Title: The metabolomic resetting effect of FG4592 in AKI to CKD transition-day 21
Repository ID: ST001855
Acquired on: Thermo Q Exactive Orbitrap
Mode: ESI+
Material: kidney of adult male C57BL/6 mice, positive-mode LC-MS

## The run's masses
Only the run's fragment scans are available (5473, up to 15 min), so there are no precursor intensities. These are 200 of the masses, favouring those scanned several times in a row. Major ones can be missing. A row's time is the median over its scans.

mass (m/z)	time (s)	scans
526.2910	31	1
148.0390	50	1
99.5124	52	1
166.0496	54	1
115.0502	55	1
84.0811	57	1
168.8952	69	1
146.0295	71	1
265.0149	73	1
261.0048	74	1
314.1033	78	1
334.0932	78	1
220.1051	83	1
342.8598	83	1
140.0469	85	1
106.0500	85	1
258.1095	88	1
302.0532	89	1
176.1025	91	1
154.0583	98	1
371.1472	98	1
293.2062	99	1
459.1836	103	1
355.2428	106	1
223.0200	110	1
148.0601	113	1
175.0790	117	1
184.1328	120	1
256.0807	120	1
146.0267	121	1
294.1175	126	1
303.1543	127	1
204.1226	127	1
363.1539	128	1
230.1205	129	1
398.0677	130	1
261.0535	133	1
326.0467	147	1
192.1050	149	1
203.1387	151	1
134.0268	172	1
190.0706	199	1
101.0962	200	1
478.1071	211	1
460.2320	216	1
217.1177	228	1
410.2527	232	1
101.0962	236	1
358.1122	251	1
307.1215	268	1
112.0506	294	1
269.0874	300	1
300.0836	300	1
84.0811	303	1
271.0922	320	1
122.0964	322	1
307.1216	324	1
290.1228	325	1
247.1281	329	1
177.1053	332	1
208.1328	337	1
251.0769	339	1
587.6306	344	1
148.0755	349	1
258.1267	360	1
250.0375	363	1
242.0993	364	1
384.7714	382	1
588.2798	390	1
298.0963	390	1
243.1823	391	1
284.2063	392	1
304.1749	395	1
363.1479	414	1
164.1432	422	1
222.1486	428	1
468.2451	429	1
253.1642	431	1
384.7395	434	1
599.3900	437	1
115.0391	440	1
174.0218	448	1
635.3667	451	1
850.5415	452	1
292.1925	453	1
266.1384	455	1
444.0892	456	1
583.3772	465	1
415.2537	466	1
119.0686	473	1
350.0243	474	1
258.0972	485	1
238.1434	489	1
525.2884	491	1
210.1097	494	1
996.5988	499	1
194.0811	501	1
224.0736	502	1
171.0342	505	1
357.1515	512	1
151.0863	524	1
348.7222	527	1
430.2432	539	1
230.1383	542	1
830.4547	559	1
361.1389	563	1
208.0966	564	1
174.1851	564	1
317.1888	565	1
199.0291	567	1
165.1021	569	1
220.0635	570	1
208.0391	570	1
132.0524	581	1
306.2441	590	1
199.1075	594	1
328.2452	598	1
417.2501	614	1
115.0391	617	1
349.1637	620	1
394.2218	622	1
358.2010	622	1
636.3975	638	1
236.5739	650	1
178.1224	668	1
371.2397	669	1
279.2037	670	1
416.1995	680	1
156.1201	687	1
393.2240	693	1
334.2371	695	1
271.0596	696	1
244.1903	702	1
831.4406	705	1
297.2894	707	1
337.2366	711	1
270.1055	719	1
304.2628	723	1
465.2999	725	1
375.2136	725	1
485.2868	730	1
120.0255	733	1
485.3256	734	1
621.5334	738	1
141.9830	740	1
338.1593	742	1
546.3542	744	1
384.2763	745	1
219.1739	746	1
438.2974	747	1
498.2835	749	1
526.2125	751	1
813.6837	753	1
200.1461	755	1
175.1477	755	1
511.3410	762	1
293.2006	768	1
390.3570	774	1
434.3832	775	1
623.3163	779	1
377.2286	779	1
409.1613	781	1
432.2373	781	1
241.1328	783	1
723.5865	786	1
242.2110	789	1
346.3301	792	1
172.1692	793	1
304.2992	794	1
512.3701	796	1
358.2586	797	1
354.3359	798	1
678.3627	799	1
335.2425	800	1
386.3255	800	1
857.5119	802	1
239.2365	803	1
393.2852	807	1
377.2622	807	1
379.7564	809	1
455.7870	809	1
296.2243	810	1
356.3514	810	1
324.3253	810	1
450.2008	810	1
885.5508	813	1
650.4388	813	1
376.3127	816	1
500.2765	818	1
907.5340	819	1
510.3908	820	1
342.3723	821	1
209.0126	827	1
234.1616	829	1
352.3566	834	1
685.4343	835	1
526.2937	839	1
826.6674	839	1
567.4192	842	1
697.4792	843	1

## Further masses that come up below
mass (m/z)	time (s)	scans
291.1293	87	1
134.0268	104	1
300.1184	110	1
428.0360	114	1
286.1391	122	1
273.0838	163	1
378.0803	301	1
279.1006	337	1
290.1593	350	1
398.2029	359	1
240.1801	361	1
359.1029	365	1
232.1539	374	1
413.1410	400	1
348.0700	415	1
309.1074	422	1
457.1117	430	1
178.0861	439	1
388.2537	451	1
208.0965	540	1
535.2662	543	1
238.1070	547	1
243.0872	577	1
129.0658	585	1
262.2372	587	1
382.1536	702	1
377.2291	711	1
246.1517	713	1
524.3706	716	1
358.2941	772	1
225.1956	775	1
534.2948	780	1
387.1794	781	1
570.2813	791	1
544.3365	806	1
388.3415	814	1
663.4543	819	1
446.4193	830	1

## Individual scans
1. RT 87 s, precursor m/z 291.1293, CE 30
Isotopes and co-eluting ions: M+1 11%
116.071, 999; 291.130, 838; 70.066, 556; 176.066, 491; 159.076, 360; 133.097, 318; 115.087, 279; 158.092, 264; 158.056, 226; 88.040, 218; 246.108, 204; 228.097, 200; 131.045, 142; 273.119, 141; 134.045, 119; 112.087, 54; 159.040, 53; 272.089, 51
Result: Putatively Argininosuccinic acid (C10H18N4O6, [M+H]+): N=C(NCCCC(N)C(=O)O)NC(CC(=O)O)C(=O)O No standard was run, so an isomer is possible. (Carboxylic acids and derivatives).
Peak formulas, by exact mass: 70.066 = C4H8N+; 88.040 = C3H6NO2+; 112.087 = C5H10N3+ loss of C5H9NO6; 115.087 = C5H11N2O+ loss of C5H8N2O5; 116.071 = C5H10NO2+ (piece *CCCC(N)C(=O)O); 131.045 = C4H7N2O3+ loss of C6H12N2O3; 133.097 = C5H13N2O2+ (piece *NCCCC(N)C(=O)O); 134.045 = C4H8NO4+ (piece *NC(CC(=O)O)C(=O)O); 158.056 = C5H8N3O3+ loss of C5H11NO3; 159.076 = C6H11N2O3+ loss of C4H8N2O3; 176.066 = C5H10N3O4+ (piece *NC(=N)NC(CC(=O)O)C(=O)O); 228.097 = C9H14N3O4+ loss of CH5NO2; 246.108 = C9H16N3O5+ loss of CH3NO; 273.119 = C10H17N4O5+ loss of H2O; 291.130 = C10H19N4O6+ precursor

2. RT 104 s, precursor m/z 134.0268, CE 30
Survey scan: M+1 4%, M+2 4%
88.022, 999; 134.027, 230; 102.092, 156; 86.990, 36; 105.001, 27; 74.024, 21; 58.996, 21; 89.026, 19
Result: [M+H]+ of C4H7NO2S, probably Thiazolidine-4-carboxylic acid, O=C(O)C1CSCN1.
Possible structures for C4H7NO2S [M+H]+ (probability): 0.84 Thiazolidine-4-carboxylic acid, O=C(O)C1CSCN1; 0.16 none of these
Peak formulas, by exact mass: 88.022 = C3H6NS+ loss of CH2O2; 134.027 = C4H8NO2S+ precursor

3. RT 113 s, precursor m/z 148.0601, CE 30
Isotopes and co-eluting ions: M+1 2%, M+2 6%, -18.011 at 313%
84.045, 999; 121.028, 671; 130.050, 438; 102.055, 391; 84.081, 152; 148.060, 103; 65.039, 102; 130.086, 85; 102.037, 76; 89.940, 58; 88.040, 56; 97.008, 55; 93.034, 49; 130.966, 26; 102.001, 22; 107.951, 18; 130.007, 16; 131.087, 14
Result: [M+H]+ of C5H9NO4, probably glutamic acid, NC(CCC(=O)O)C(=O)O.
Possible structures for C5H9NO4 [M+H]+ (probability): 0.87 glutamic acid, NC(CCC(=O)O)C(=O)O; 0.13 none of these
Peak formulas, by exact mass: 84.045 = C4H6NO+ loss of CH2O2 + H2O; 88.040 = C3H6NO2+ loss of C2H4O2; 102.055 = C4H8NO2+ loss of CH2O2; 130.050 = C5H8NO3+ loss of H2O; 148.060 = C5H10NO4+ precursor

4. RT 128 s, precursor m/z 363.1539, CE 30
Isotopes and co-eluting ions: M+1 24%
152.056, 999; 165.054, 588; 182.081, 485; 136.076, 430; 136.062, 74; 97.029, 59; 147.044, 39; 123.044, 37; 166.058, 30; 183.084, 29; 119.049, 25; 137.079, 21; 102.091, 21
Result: [2M+H]+ of C9H11NO3, probably Tyrosine, NC(Cc1ccc(O)cc1)C(=O)O. Another ion of the same compound would help confirm this.
Peak formulas, by exact mass: 97.029 = C5H5O2+; 136.076 = C8H10NO+ tyrosine immonium; 152.056 = C4H10NO5+; 165.054 = C9H9O3+ (piece *C(Cc1ccc(O)cc1)C(=O)O); 182.081 = C9H12NO3+ loss of C9H11NO3

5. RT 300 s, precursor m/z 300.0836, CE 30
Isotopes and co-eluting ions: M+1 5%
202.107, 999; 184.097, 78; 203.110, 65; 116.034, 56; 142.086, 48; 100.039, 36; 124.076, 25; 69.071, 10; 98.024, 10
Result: [M+H]+ of C9H18NO8P; best candidate, uncertain: Phosphopantothenic acid, CC(C)(COP(=O)(O)O)C(O)C(=O)NCCC(=O)O. Likely class: Carboxylic acids and derivatives.
Possible structures for C9H18NO8P [M+H]+ (probability): 0.68 Phosphopantothenic acid, CC(C)(COP(=O)(O)O)C(O)C(=O)NCCC(=O)O; 0.32 none of these
Peak formulas, by exact mass: 116.034 = C4H6NO3+ loss of C5H13O5P; 142.086 = C7H12NO2+ loss of C2H7O6P; 202.107 = C9H16NO4+ loss of H3PO4

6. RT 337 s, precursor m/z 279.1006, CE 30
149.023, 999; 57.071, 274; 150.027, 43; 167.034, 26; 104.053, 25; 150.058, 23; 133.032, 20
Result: [M+H]+ of C10H18N2O5S; a weak lead is gamma-Glutamylmethionine, CSCCC(NC(=O)CCC(N)C(=O)O)C(=O)O or something close to it. The call may need more than this one scan. The spectrum may be mixed.
Possible structures for C10H18N2O5S [M+H]+ (probability): 0.35 gamma-Glutamylmethionine, CSCCC(NC(=O)CCC(N)C(=O)O)C(=O)O; 0.65 none of these
Peak formulas, by exact mass: 57.071 = C4H9+; 149.023 = C8H5O3+

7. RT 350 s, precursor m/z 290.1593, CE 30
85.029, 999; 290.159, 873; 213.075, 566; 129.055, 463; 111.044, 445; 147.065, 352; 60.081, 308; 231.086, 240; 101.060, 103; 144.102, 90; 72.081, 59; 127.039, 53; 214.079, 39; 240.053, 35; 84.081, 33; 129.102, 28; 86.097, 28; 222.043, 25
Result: [M+H]+ of CAR 6:1;O2, C13H23NO6; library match, given at the level the spectrum supports. Only the carbons, unsaturation and extra oxygens of the chain are known. (acylcarnitine).
Peak formulas, by exact mass: 60.081 = C3H10N+; 85.029 = C4H5O2+; 111.044 = C6H7O2+ loss of C7H17NO4; 129.055 = C6H9O3+ loss of C7H15NO3; 144.102 = C7H14NO2+ loss of C6H10O4; 213.075 = C10H13O5+; 231.086 = C10H15O6+ loss of C3H9N; 290.159 = C13H24NO6+ precursor

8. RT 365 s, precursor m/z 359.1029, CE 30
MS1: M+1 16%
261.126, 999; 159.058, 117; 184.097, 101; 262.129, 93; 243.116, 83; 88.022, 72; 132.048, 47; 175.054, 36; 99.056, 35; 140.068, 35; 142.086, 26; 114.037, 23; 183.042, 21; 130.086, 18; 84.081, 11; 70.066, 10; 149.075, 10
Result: [M+H]+ of C11H23N2O7PS, probably Phosphopantetheine, CC(C)(COP(=O)(O)O)C(O)C(=O)NCCC(=O)NCCS. Likely class: Organic phosphoric acids and derivatives.
Possible structures for C11H23N2O7PS [M+H]+ (probability): 0.80 Phosphopantetheine, CC(C)(COP(=O)(O)O)C(O)C(=O)NCCC(=O)NCCS; 0.20 none of these
Peak formulas, by exact mass: 88.022 = C3H6NS+; 132.048 = C5H10NOS+ (piece *CCC(=O)NCCS); 159.058 = C6H11N2OS+; 184.097 = C9H14NO3+; 261.126 = C11H21N2O3S+ (piece *CC(C)(C)C(O)C(=O)NCCC(=O)NCCS)

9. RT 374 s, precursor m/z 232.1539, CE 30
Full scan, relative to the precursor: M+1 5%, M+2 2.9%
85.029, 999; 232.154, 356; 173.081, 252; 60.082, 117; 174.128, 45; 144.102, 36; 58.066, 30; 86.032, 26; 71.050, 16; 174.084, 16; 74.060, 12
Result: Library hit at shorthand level: CAR 4:0 | C11H21NO4 | [M+H]+. The spectrum gives chain length, not branching or attachment site. Compound class: acylcarnitine.
Peak formulas, by exact mass: 60.082 = C3H10N+ loss of C8H12O4; 71.050 = C4H7O+ loss of C7H15NO3; 85.029 = C4H5O2+ loss of C7H17NO2; 144.102 = C7H14NO2+ loss of C4H8O2; 173.081 = C8H13O4+ loss of C3H9N; 232.154 = C11H22NO4+ precursor

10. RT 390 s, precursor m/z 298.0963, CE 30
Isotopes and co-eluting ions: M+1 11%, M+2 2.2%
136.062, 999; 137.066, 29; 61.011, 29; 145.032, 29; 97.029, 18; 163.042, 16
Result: Putatively 5'-methylthioadenosine (C11H15N5O3S, [M+H]+): CSCC1OC(n2cnc3c(N)ncnc32)C(O)C1O.
Peak formulas, by exact mass: 61.011 = C2H5S+; 97.029 = C5H5O2+; 136.062 = C5H6N5+ protonated adenine; 145.032 = C6H9O2S+ loss of C5H7N5O; 163.042 = C6H11O3S+ (piece *C1OC(CSC)C(O)C1O)

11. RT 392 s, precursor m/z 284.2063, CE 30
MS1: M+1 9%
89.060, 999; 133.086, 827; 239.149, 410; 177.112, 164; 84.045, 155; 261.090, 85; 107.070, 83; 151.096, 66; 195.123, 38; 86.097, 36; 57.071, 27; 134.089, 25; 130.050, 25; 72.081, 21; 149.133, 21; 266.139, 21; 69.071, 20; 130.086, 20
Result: [M+NH4]+ of C12H26O6; best candidate, uncertain: 3,6,9,12,15-Pentaoxaheptadecan-1-ol, CCOCCOCCOCCOCCOCCO. Likely class: Organooxygen compounds.
Possible structures for C12H26O6 [M+NH4]+ (probability): 0.53 3,6,9,12,15-Pentaoxaheptadecan-1-ol, CCOCCOCCOCCOCCOCCO; 0.47 none of these
Peak formulas, by exact mass: 89.060 = C4H9O2+; 107.070 = C4H11O3+ loss of C8H19NO3; 133.086 = C6H13O3+; 151.096 = C6H15O4+ loss of C6H15NO2; 239.149 = C10H23O6+ loss of C2H7N

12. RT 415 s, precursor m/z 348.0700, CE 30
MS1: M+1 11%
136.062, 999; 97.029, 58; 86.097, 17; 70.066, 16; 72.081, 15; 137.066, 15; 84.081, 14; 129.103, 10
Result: adenosine 5'-monophosphate, Nc1ncnc2c1ncn2C1OC(COP(=O)(O)O)C(O)C1O or a close isomer (C10H14N5O7P, [M+H]+). Likely class: Purine nucleotides.
Possible structures for C10H14N5O7P [M+H]+ (probability): 0.39 adenosine 5'-monophosphate, Nc1ncnc2c1ncn2C1OC(COP(=O)(O)O)C(O)C1O; 0.05 2'-Adenylic acid, Nc1ncnc2c1ncn2C1OC(CO)C(O)C1OP(=O)(O)O; 0.04 3'-AMP, Nc1ncnc2c1ncn2C1OC(CO)C(OP(=O)(O)O)C1O; 0.03 7-(5-O-phosphono-ribofuranosyl)-7H-purin-2-amine, N=c1nc2ncn(C3OC(COP(=O)(O)O)C(O)C3O)c2c[nH]1; 0.49 none of these
Peak formulas, by exact mass: 97.029 = C5H5O2+; 136.062 = C5H6N5+

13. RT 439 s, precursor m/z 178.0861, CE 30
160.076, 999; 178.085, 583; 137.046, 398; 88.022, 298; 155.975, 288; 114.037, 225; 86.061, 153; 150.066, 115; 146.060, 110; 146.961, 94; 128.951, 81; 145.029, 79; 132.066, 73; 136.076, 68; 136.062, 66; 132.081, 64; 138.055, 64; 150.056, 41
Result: [M+H]+ of C10H11NO2; a weak lead is 5-Hydroxytryptophol, OCCc1c[nH]c2ccc(O)cc12 or something close to it. The spectrum may be mixed.

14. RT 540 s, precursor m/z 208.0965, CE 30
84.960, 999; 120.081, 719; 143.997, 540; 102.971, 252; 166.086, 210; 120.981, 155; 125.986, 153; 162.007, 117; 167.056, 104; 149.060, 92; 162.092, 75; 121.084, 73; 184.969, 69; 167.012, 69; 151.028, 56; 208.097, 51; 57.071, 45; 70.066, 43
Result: [M+H]+ of C11H13NO3: N-acetylphenylalanine, CC(=O)NC(Cc1ccccc1)C(=O)O. Much of the strong signal is not assigned to this ion. The spectrum may be mixed.

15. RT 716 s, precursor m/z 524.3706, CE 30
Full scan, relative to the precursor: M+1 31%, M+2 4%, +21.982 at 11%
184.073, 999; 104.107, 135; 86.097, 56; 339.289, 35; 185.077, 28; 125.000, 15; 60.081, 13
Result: Fragments are those of a lysophosphatidylcholine. Mass fits LPC 18:0, C26H54NO7P, as [M+H]+. The spectrum gives chain length, not branching or attachment site.
Peak formulas, by exact mass: 86.097 = C5H12N+; 104.107 = C5H14NO+; 184.073 = C5H15NO4P+

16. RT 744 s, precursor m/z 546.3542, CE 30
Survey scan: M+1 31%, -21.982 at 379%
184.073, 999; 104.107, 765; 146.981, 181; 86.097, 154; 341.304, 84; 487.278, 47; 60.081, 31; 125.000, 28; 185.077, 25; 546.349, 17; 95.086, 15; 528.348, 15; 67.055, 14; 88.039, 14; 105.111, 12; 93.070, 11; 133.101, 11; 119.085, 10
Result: Likely the lipid LPC 20:3 (C28H52NO7P, [M+H]+).
Peak formulas, by exact mass: 86.097 = C5H12N+; 104.107 = C5H14NO+; 184.073 = C5H15NO4P+

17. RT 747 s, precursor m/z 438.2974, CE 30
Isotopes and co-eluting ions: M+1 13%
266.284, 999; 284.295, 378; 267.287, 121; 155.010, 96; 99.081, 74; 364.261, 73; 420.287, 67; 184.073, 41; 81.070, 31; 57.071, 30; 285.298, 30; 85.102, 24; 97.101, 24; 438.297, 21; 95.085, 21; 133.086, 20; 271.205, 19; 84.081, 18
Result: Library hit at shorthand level: LPE O-16:1 | C21H44NO6P | [M+H]+. The chain is known only by its carbons and double bonds.
Peak formulas, by exact mass: 81.070 = C6H9+; 84.081 = C5H10N+; 85.102 = C6H13+; 95.085 = C7H11+; 97.101 = C7H13+; 155.010 = C3H8O5P+; 266.284 = C18H36N+ loss of C3H9O6P; 284.295 = C18H38NO+ loss of C3H7O5P; 364.261 = C18H39NO4P+ loss of C3H6O2; 420.287 = C21H43NO5P+ loss of H2O; 438.297 = C21H45NO6P+ precursor

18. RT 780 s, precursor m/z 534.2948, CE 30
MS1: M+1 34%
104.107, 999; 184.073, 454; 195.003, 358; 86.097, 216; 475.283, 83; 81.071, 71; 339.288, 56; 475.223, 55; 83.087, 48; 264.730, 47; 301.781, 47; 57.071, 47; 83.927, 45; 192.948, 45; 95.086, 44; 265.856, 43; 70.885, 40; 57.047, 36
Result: Likely the lipid LPC 16:0 (C24H50NO7P, [M+K]+).
Peak formulas, by exact mass: 57.071 = C4H9+; 81.071 = C6H9+; 83.087 = C6H11+; 86.097 = C5H12N+; 95.086 = C7H11+; 104.107 = C5H14NO+; 475.223 = C21H41KO7P+ loss of C3H9N

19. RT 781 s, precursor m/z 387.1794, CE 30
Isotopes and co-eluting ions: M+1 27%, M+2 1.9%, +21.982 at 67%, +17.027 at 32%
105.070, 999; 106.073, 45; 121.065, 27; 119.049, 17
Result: [M+H]+ of C22H26O6; best candidate, uncertain: Cc1ccc(C2OC3COC(c4ccc(C)cc4)OC3C(C(O)CO)O2)cc1.
Possible structures for C22H26O6 [M+H]+ (probability): 0.51 Cc1ccc(C2OC3COC(c4ccc(C)cc4)OC3C(C(O)CO)O2)cc1; 0.05 Cc1ccc(C2OCC(C3OC(c4ccc(C)cc4)OC3C(O)CO)O2)cc1; 0.04 Cc1ccc(C2OCC(C(O)C(O)C3COC(c4ccc(C)cc4)O3)O2)cc1; 0.40 none of these
Peak formulas, by exact mass: 105.070 = C8H9+

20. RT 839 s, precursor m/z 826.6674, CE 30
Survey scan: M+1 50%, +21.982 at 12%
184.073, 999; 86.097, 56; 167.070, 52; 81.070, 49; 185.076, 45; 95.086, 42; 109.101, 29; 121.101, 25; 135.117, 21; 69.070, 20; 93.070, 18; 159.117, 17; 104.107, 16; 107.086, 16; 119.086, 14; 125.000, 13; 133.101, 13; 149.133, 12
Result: ether phosphatidylcholine; PC O-40:3; C48H92NO7P; [M+H]+.
Peak formulas, by exact mass: 81.070 = C6H9+; 86.097 = C5H12N+; 95.086 = C7H11+; 167.070 = C9H11O3+; 184.073 = C5H15NO4P+

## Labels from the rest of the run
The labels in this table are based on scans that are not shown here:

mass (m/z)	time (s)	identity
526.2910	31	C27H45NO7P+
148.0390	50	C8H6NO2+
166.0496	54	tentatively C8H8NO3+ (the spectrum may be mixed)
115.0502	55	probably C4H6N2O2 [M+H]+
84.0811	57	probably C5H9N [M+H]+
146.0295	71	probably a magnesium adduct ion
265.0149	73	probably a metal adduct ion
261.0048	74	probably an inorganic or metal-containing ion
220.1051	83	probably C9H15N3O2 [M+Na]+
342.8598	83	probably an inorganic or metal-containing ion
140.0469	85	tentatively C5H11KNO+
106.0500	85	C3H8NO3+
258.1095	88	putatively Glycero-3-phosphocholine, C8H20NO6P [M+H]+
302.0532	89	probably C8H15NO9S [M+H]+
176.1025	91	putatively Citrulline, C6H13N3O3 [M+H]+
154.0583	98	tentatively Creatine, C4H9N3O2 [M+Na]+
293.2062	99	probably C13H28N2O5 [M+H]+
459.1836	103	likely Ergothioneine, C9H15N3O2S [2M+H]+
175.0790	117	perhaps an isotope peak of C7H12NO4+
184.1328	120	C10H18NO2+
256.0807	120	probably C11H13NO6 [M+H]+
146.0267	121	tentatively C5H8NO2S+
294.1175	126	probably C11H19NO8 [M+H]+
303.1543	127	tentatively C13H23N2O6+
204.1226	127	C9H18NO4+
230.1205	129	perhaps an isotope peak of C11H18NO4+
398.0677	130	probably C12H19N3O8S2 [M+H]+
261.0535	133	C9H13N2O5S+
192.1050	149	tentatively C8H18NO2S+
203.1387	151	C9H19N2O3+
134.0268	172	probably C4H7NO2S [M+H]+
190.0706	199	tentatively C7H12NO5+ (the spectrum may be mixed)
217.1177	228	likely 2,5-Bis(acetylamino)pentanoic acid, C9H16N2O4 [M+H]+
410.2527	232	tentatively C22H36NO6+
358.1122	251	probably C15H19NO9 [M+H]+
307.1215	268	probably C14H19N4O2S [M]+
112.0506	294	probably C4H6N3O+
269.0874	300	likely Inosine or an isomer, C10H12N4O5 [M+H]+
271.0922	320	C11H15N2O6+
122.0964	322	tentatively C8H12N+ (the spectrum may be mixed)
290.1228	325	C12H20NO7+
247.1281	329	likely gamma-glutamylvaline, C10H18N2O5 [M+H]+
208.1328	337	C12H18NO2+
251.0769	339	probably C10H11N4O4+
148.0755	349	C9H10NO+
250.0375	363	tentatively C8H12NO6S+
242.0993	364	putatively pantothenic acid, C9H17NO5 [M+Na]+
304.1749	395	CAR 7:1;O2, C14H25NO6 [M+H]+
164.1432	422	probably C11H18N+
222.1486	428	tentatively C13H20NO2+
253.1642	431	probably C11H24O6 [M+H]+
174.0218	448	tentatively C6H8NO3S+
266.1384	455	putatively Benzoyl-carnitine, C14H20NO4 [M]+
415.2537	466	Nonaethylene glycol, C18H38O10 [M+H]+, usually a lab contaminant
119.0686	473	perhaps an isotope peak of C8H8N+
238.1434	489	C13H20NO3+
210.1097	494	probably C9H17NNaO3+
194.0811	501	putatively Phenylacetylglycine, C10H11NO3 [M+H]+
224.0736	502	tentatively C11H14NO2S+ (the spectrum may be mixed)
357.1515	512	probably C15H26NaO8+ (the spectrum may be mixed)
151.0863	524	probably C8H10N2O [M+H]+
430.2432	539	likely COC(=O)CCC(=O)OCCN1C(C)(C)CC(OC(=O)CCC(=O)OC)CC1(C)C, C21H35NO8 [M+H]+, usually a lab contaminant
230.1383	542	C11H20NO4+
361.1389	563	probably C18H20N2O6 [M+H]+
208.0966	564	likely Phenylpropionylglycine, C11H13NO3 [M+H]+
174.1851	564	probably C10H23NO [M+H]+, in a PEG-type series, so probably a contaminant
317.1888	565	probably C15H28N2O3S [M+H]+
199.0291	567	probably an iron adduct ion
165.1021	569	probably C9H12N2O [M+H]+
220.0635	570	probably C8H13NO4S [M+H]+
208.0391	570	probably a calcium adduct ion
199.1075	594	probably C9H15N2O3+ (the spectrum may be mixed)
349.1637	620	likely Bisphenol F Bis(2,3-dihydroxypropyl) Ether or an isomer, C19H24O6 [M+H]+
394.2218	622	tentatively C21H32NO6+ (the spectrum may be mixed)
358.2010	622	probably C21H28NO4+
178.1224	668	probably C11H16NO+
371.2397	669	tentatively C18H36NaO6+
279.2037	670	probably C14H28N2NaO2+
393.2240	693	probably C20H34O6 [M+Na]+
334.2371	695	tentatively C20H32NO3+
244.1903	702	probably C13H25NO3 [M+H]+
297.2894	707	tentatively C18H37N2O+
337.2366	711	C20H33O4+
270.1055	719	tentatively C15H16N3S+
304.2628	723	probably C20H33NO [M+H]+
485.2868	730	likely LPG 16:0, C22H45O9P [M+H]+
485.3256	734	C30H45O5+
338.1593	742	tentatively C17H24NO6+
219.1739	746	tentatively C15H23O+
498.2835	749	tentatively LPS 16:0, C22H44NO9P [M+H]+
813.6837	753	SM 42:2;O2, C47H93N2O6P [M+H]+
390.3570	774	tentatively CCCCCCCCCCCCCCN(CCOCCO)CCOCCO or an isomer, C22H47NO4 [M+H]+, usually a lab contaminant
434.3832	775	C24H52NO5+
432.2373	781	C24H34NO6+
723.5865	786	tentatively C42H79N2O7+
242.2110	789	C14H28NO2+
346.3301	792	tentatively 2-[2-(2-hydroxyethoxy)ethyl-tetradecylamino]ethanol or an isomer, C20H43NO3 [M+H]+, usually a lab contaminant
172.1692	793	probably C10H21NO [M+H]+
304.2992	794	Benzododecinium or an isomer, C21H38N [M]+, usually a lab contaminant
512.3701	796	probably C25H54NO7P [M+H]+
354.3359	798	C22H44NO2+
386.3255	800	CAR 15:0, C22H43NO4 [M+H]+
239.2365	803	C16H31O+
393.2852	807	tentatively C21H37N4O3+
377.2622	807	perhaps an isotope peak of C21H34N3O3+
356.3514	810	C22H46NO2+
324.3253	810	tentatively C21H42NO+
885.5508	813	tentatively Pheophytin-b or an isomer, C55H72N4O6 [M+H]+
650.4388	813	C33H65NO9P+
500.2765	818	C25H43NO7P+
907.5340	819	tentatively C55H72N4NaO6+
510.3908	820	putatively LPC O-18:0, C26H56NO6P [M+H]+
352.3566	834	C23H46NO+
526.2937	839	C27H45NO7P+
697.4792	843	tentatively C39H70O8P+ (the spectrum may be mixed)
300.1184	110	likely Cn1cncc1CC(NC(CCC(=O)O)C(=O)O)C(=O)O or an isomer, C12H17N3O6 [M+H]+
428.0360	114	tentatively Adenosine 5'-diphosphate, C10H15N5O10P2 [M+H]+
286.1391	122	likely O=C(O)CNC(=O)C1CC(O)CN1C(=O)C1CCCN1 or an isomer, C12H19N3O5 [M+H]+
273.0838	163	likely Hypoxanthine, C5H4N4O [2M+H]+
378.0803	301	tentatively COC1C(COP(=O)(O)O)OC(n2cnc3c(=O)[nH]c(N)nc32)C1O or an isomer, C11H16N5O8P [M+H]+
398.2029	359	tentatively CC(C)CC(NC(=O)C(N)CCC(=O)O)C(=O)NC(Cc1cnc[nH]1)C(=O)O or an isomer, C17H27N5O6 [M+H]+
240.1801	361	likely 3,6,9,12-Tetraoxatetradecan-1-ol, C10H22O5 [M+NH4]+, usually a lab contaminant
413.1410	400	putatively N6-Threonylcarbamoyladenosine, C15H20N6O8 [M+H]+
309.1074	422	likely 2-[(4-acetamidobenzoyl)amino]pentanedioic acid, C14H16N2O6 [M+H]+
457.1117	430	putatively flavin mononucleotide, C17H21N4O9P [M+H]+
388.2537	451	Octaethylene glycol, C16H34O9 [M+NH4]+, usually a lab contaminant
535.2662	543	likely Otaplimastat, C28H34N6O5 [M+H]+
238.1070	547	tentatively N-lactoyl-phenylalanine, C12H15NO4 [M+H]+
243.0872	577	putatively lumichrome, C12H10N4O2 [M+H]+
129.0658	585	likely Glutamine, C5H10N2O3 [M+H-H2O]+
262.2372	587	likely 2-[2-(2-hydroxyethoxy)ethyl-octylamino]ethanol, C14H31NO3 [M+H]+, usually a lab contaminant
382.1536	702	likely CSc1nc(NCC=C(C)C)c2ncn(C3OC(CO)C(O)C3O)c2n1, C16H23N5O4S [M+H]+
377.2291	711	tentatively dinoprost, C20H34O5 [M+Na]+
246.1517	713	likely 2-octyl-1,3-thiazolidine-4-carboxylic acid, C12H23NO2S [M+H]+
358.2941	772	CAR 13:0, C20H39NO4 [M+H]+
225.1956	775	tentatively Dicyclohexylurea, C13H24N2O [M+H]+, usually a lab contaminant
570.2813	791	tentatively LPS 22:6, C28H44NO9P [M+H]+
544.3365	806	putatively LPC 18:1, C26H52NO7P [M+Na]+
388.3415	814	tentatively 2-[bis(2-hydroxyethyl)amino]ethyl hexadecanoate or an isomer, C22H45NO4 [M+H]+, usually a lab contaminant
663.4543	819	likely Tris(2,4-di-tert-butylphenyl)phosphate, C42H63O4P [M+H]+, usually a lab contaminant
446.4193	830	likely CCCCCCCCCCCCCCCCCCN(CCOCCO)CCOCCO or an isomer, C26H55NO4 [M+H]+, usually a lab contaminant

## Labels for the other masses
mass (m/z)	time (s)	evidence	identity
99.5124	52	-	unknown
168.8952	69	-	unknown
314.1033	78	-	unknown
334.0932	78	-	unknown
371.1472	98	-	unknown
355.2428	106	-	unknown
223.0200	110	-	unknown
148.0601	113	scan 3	likely glutamic acid, C5H9NO4 [M+H]+
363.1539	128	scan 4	likely Tyrosine, C9H11NO3 [2M+H]+
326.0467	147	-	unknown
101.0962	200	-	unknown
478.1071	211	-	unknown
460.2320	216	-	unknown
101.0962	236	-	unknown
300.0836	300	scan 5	tentatively Phosphopantothenic acid, C9H18NO8P [M+H]+
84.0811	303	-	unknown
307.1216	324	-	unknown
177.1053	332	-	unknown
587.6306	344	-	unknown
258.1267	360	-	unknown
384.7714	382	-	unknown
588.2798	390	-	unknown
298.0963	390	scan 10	putatively 5'-methylthioadenosine, C11H15N5O3S [M+H]+
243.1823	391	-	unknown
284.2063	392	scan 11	tentatively 3,6,9,12,15-Pentaoxaheptadecan-1-ol, C12H26O6 [M+NH4]+, usually a lab contaminant
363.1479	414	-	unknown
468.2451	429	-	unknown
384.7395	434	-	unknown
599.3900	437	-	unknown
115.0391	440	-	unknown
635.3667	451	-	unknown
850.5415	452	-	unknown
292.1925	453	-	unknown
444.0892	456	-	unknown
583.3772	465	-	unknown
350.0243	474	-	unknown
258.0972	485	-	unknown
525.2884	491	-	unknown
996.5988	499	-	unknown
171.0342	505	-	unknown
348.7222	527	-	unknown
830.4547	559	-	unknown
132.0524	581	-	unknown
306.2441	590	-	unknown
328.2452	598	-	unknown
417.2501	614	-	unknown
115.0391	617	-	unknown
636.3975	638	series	probably a PEG-type polymer or detergent, one of a series with steps of C2H4O
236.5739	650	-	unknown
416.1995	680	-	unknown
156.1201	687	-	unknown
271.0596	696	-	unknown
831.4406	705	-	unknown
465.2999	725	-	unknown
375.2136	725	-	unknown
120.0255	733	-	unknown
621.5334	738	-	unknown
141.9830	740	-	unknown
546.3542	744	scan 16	likely LPC 20:3, C28H52NO7P [M+H]+
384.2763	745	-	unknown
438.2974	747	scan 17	putatively LPE O-16:1, C21H44NO6P [M+H]+
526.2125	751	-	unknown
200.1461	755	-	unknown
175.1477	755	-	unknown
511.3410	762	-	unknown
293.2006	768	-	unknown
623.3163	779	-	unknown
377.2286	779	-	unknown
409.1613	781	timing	probably [M+Na]+ of the molecule that gives 387.1794 (C22H26O6)
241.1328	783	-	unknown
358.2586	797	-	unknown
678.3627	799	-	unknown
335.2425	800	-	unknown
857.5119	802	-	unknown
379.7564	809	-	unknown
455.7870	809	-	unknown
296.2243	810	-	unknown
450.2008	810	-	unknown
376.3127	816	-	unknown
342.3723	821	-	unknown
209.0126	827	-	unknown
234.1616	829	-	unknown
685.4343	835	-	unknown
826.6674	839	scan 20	PC O-40:3, C48H92NO7P [M+H]+
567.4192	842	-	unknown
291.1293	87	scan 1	putatively Argininosuccinic acid, C10H18N4O6 [M+H]+
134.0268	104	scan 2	likely Thiazolidine-4-carboxylic acid, C4H7NO2S [M+H]+
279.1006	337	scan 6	tentatively gamma-Glutamylmethionine or an isomer, C10H18N2O5S [M+H]+ (the spectrum may be mixed)
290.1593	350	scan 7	putatively CAR 6:1;O2, C13H23NO6 [M+H]+
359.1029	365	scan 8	likely Phosphopantetheine, C11H23N2O7PS [M+H]+
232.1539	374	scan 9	putatively CAR 4:0, C11H21NO4 [M+H]+
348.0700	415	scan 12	adenosine 5'-monophosphate or an isomer, C10H14N5O7P [M+H]+
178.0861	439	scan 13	tentatively 5-Hydroxytryptophol or an isomer, C10H11NO2 [M+H]+ (the spectrum may be mixed)
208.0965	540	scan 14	likely N-acetylphenylalanine, C11H13NO3 [M+H]+ (the spectrum may be mixed)
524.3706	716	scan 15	LPC 18:0, C26H54NO7P [M+H]+
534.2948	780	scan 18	likely LPC 16:0, C24H50NO7P [M+K]+
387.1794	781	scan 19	tentatively Cc1ccc(C2OC3COC(c4ccc(C)cc4)OC3C(C(O)CO)O2)cc1, C22H26O6 [M+H]+

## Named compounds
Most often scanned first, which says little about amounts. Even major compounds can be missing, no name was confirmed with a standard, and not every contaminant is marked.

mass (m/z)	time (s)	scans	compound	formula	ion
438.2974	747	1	putatively LPE O-16:1	C21H44NO6P	[M+H]+
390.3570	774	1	tentatively CCCCCCCCCCCCCCN(CCOCCO)CCOCCO or an isomer, usually a lab contaminant	C22H47NO4	[M+H]+
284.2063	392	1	tentatively 3,6,9,12,15-Pentaoxaheptadecan-1-ol, usually a lab contaminant	C12H26O6	[M+NH4]+
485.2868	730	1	likely LPG 16:0	C22H45O9P	[M+H]+
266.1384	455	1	putatively Benzoyl-carnitine	C14H20NO4	[M]+
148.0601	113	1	likely glutamic acid	C5H9NO4	[M+H]+
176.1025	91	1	putatively Citrulline	C6H13N3O3	[M+H]+
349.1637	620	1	likely Bisphenol F Bis(2,3-dihydroxypropyl) Ether or an isomer	C19H24O6	[M+H]+
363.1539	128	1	likely Tyrosine	C9H11NO3	[2M+H]+
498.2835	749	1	tentatively LPS 16:0	C22H44NO9P	[M+H]+
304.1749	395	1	CAR 7:1;O2	C14H25NO6	[M+H]+
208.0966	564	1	likely Phenylpropionylglycine	C11H13NO3	[M+H]+
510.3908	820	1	putatively LPC O-18:0	C26H56NO6P	[M+H]+
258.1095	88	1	putatively Glycero-3-phosphocholine	C8H20NO6P	[M+H]+
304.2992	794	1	Benzododecinium or an isomer, usually a lab contaminant	C21H38N	[M]+
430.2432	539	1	likely COC(=O)CCC(=O)OCCN1C(C)(C)CC(OC(=O)CCC(=O)OC)CC1(C)C, usually a lab contaminant	C21H35NO8	[M+H]+
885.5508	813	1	tentatively Pheophytin-b or an isomer	C55H72N4O6	[M+H]+
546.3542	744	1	likely LPC 20:3	C28H52NO7P	[M+H]+
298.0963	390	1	putatively 5'-methylthioadenosine	C11H15N5O3S	[M+H]+
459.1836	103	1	likely Ergothioneine	C9H15N3O2S	[2M+H]+
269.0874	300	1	likely Inosine or an isomer	C10H12N4O5	[M+H]+
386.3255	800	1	CAR 15:0	C22H43NO4	[M+H]+
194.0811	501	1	putatively Phenylacetylglycine	C10H11NO3	[M+H]+
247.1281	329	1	likely gamma-glutamylvaline	C10H18N2O5	[M+H]+
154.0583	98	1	tentatively Creatine	C4H9N3O2	[M+Na]+
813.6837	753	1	SM 42:2;O2	C47H93N2O6P	[M+H]+
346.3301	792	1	tentatively 2-[2-(2-hydroxyethoxy)ethyl-tetradecylamino]ethanol or an isomer, usually a lab contaminant	C20H43NO3	[M+H]+
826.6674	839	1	PC O-40:3	C48H92NO7P	[M+H]+
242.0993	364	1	putatively pantothenic acid	C9H17NO5	[M+Na]+
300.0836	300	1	tentatively Phosphopantothenic acid	C9H18NO8P	[M+H]+
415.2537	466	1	Nonaethylene glycol, usually a lab contaminant	C18H38O10	[M+H]+
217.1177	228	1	likely 2,5-Bis(acetylamino)pentanoic acid	C9H16N2O4	[M+H]+
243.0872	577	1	putatively lumichrome	C12H10N4O2	[M+H]+
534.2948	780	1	likely LPC 16:0	C24H50NO7P	[M+K]+
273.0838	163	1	likely Hypoxanthine	C5H4N4O	[2M+H]+
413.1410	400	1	putatively N6-Threonylcarbamoyladenosine	C15H20N6O8	[M+H]+
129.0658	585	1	likely Glutamine	C5H10N2O3	[M+H-H2O]+
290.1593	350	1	putatively CAR 6:1;O2	C13H23NO6	[M+H]+
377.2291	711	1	tentatively dinoprost	C20H34O5	[M+Na]+
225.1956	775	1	tentatively Dicyclohexylurea, usually a lab contaminant	C13H24N2O	[M+H]+
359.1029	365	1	likely Phosphopantetheine	C11H23N2O7PS	[M+H]+
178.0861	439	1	tentatively 5-Hydroxytryptophol or an isomer (the spectrum may be mixed)	C10H11NO2	[M+H]+
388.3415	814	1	tentatively 2-[bis(2-hydroxyethyl)amino]ethyl hexadecanoate or an isomer, usually a lab contaminant	C22H45NO4	[M+H]+
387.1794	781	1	tentatively Cc1ccc(C2OC3COC(c4ccc(C)cc4)OC3C(C(O)CO)O2)cc1	C22H26O6	[M+H]+
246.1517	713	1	likely 2-octyl-1,3-thiazolidine-4-carboxylic acid	C12H23NO2S	[M+H]+
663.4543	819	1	likely Tris(2,4-di-tert-butylphenyl)phosphate, usually a lab contaminant	C42H63O4P	[M+H]+
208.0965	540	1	likely N-acetylphenylalanine (the spectrum may be mixed)	C11H13NO3	[M+H]+
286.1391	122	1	likely O=C(O)CNC(=O)C1CC(O)CN1C(=O)C1CCCN1 or an isomer	C12H19N3O5	[M+H]+
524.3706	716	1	LPC 18:0	C26H54NO7P	[M+H]+
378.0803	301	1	tentatively COC1C(COP(=O)(O)O)OC(n2cnc3c(=O)[nH]c(N)nc32)C1O or an isomer	C11H16N5O8P	[M+H]+
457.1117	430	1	putatively flavin mononucleotide	C17H21N4O9P	[M+H]+
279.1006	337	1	tentatively gamma-Glutamylmethionine or an isomer (the spectrum may be mixed)	C10H18N2O5S	[M+H]+
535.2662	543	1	likely Otaplimastat	C28H34N6O5	[M+H]+
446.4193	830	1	likely CCCCCCCCCCCCCCCCCCN(CCOCCO)CCOCCO or an isomer, usually a lab contaminant	C26H55NO4	[M+H]+
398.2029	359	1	tentatively CC(C)CC(NC(=O)C(N)CCC(=O)O)C(=O)NC(Cc1cnc[nH]1)C(=O)O or an isomer	C17H27N5O6	[M+H]+
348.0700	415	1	adenosine 5'-monophosphate or an isomer	C10H14N5O7P	[M+H]+
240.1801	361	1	likely 3,6,9,12-Tetraoxatetradecan-1-ol, usually a lab contaminant	C10H22O5	[M+NH4]+
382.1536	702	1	likely CSc1nc(NCC=C(C)C)c2ncn(C3OC(CO)C(O)C3O)c2n1	C16H23N5O4S	[M+H]+
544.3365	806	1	putatively LPC 18:1	C26H52NO7P	[M+Na]+
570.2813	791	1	tentatively LPS 22:6	C28H44NO9P	[M+H]+
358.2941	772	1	CAR 13:0	C20H39NO4	[M+H]+
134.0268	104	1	likely Thiazolidine-4-carboxylic acid	C4H7NO2S	[M+H]+
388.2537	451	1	Octaethylene glycol, usually a lab contaminant	C16H34O9	[M+NH4]+
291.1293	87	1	putatively Argininosuccinic acid	C10H18N4O6	[M+H]+
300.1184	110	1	likely Cn1cncc1CC(NC(CCC(=O)O)C(=O)O)C(=O)O or an isomer	C12H17N3O6	[M+H]+
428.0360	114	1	tentatively Adenosine 5'-diphosphate	C10H15N5O10P2	[M+H]+
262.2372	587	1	likely 2-[2-(2-hydroxyethoxy)ethyl-octylamino]ethanol, usually a lab contaminant	C14H31NO3	[M+H]+
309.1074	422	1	likely 2-[(4-acetamidobenzoyl)amino]pentanedioic acid	C14H16N2O6	[M+H]+
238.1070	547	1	tentatively N-lactoyl-phenylalanine	C12H15NO4	[M+H]+
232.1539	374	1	putatively CAR 4:0	C11H21NO4	[M+H]+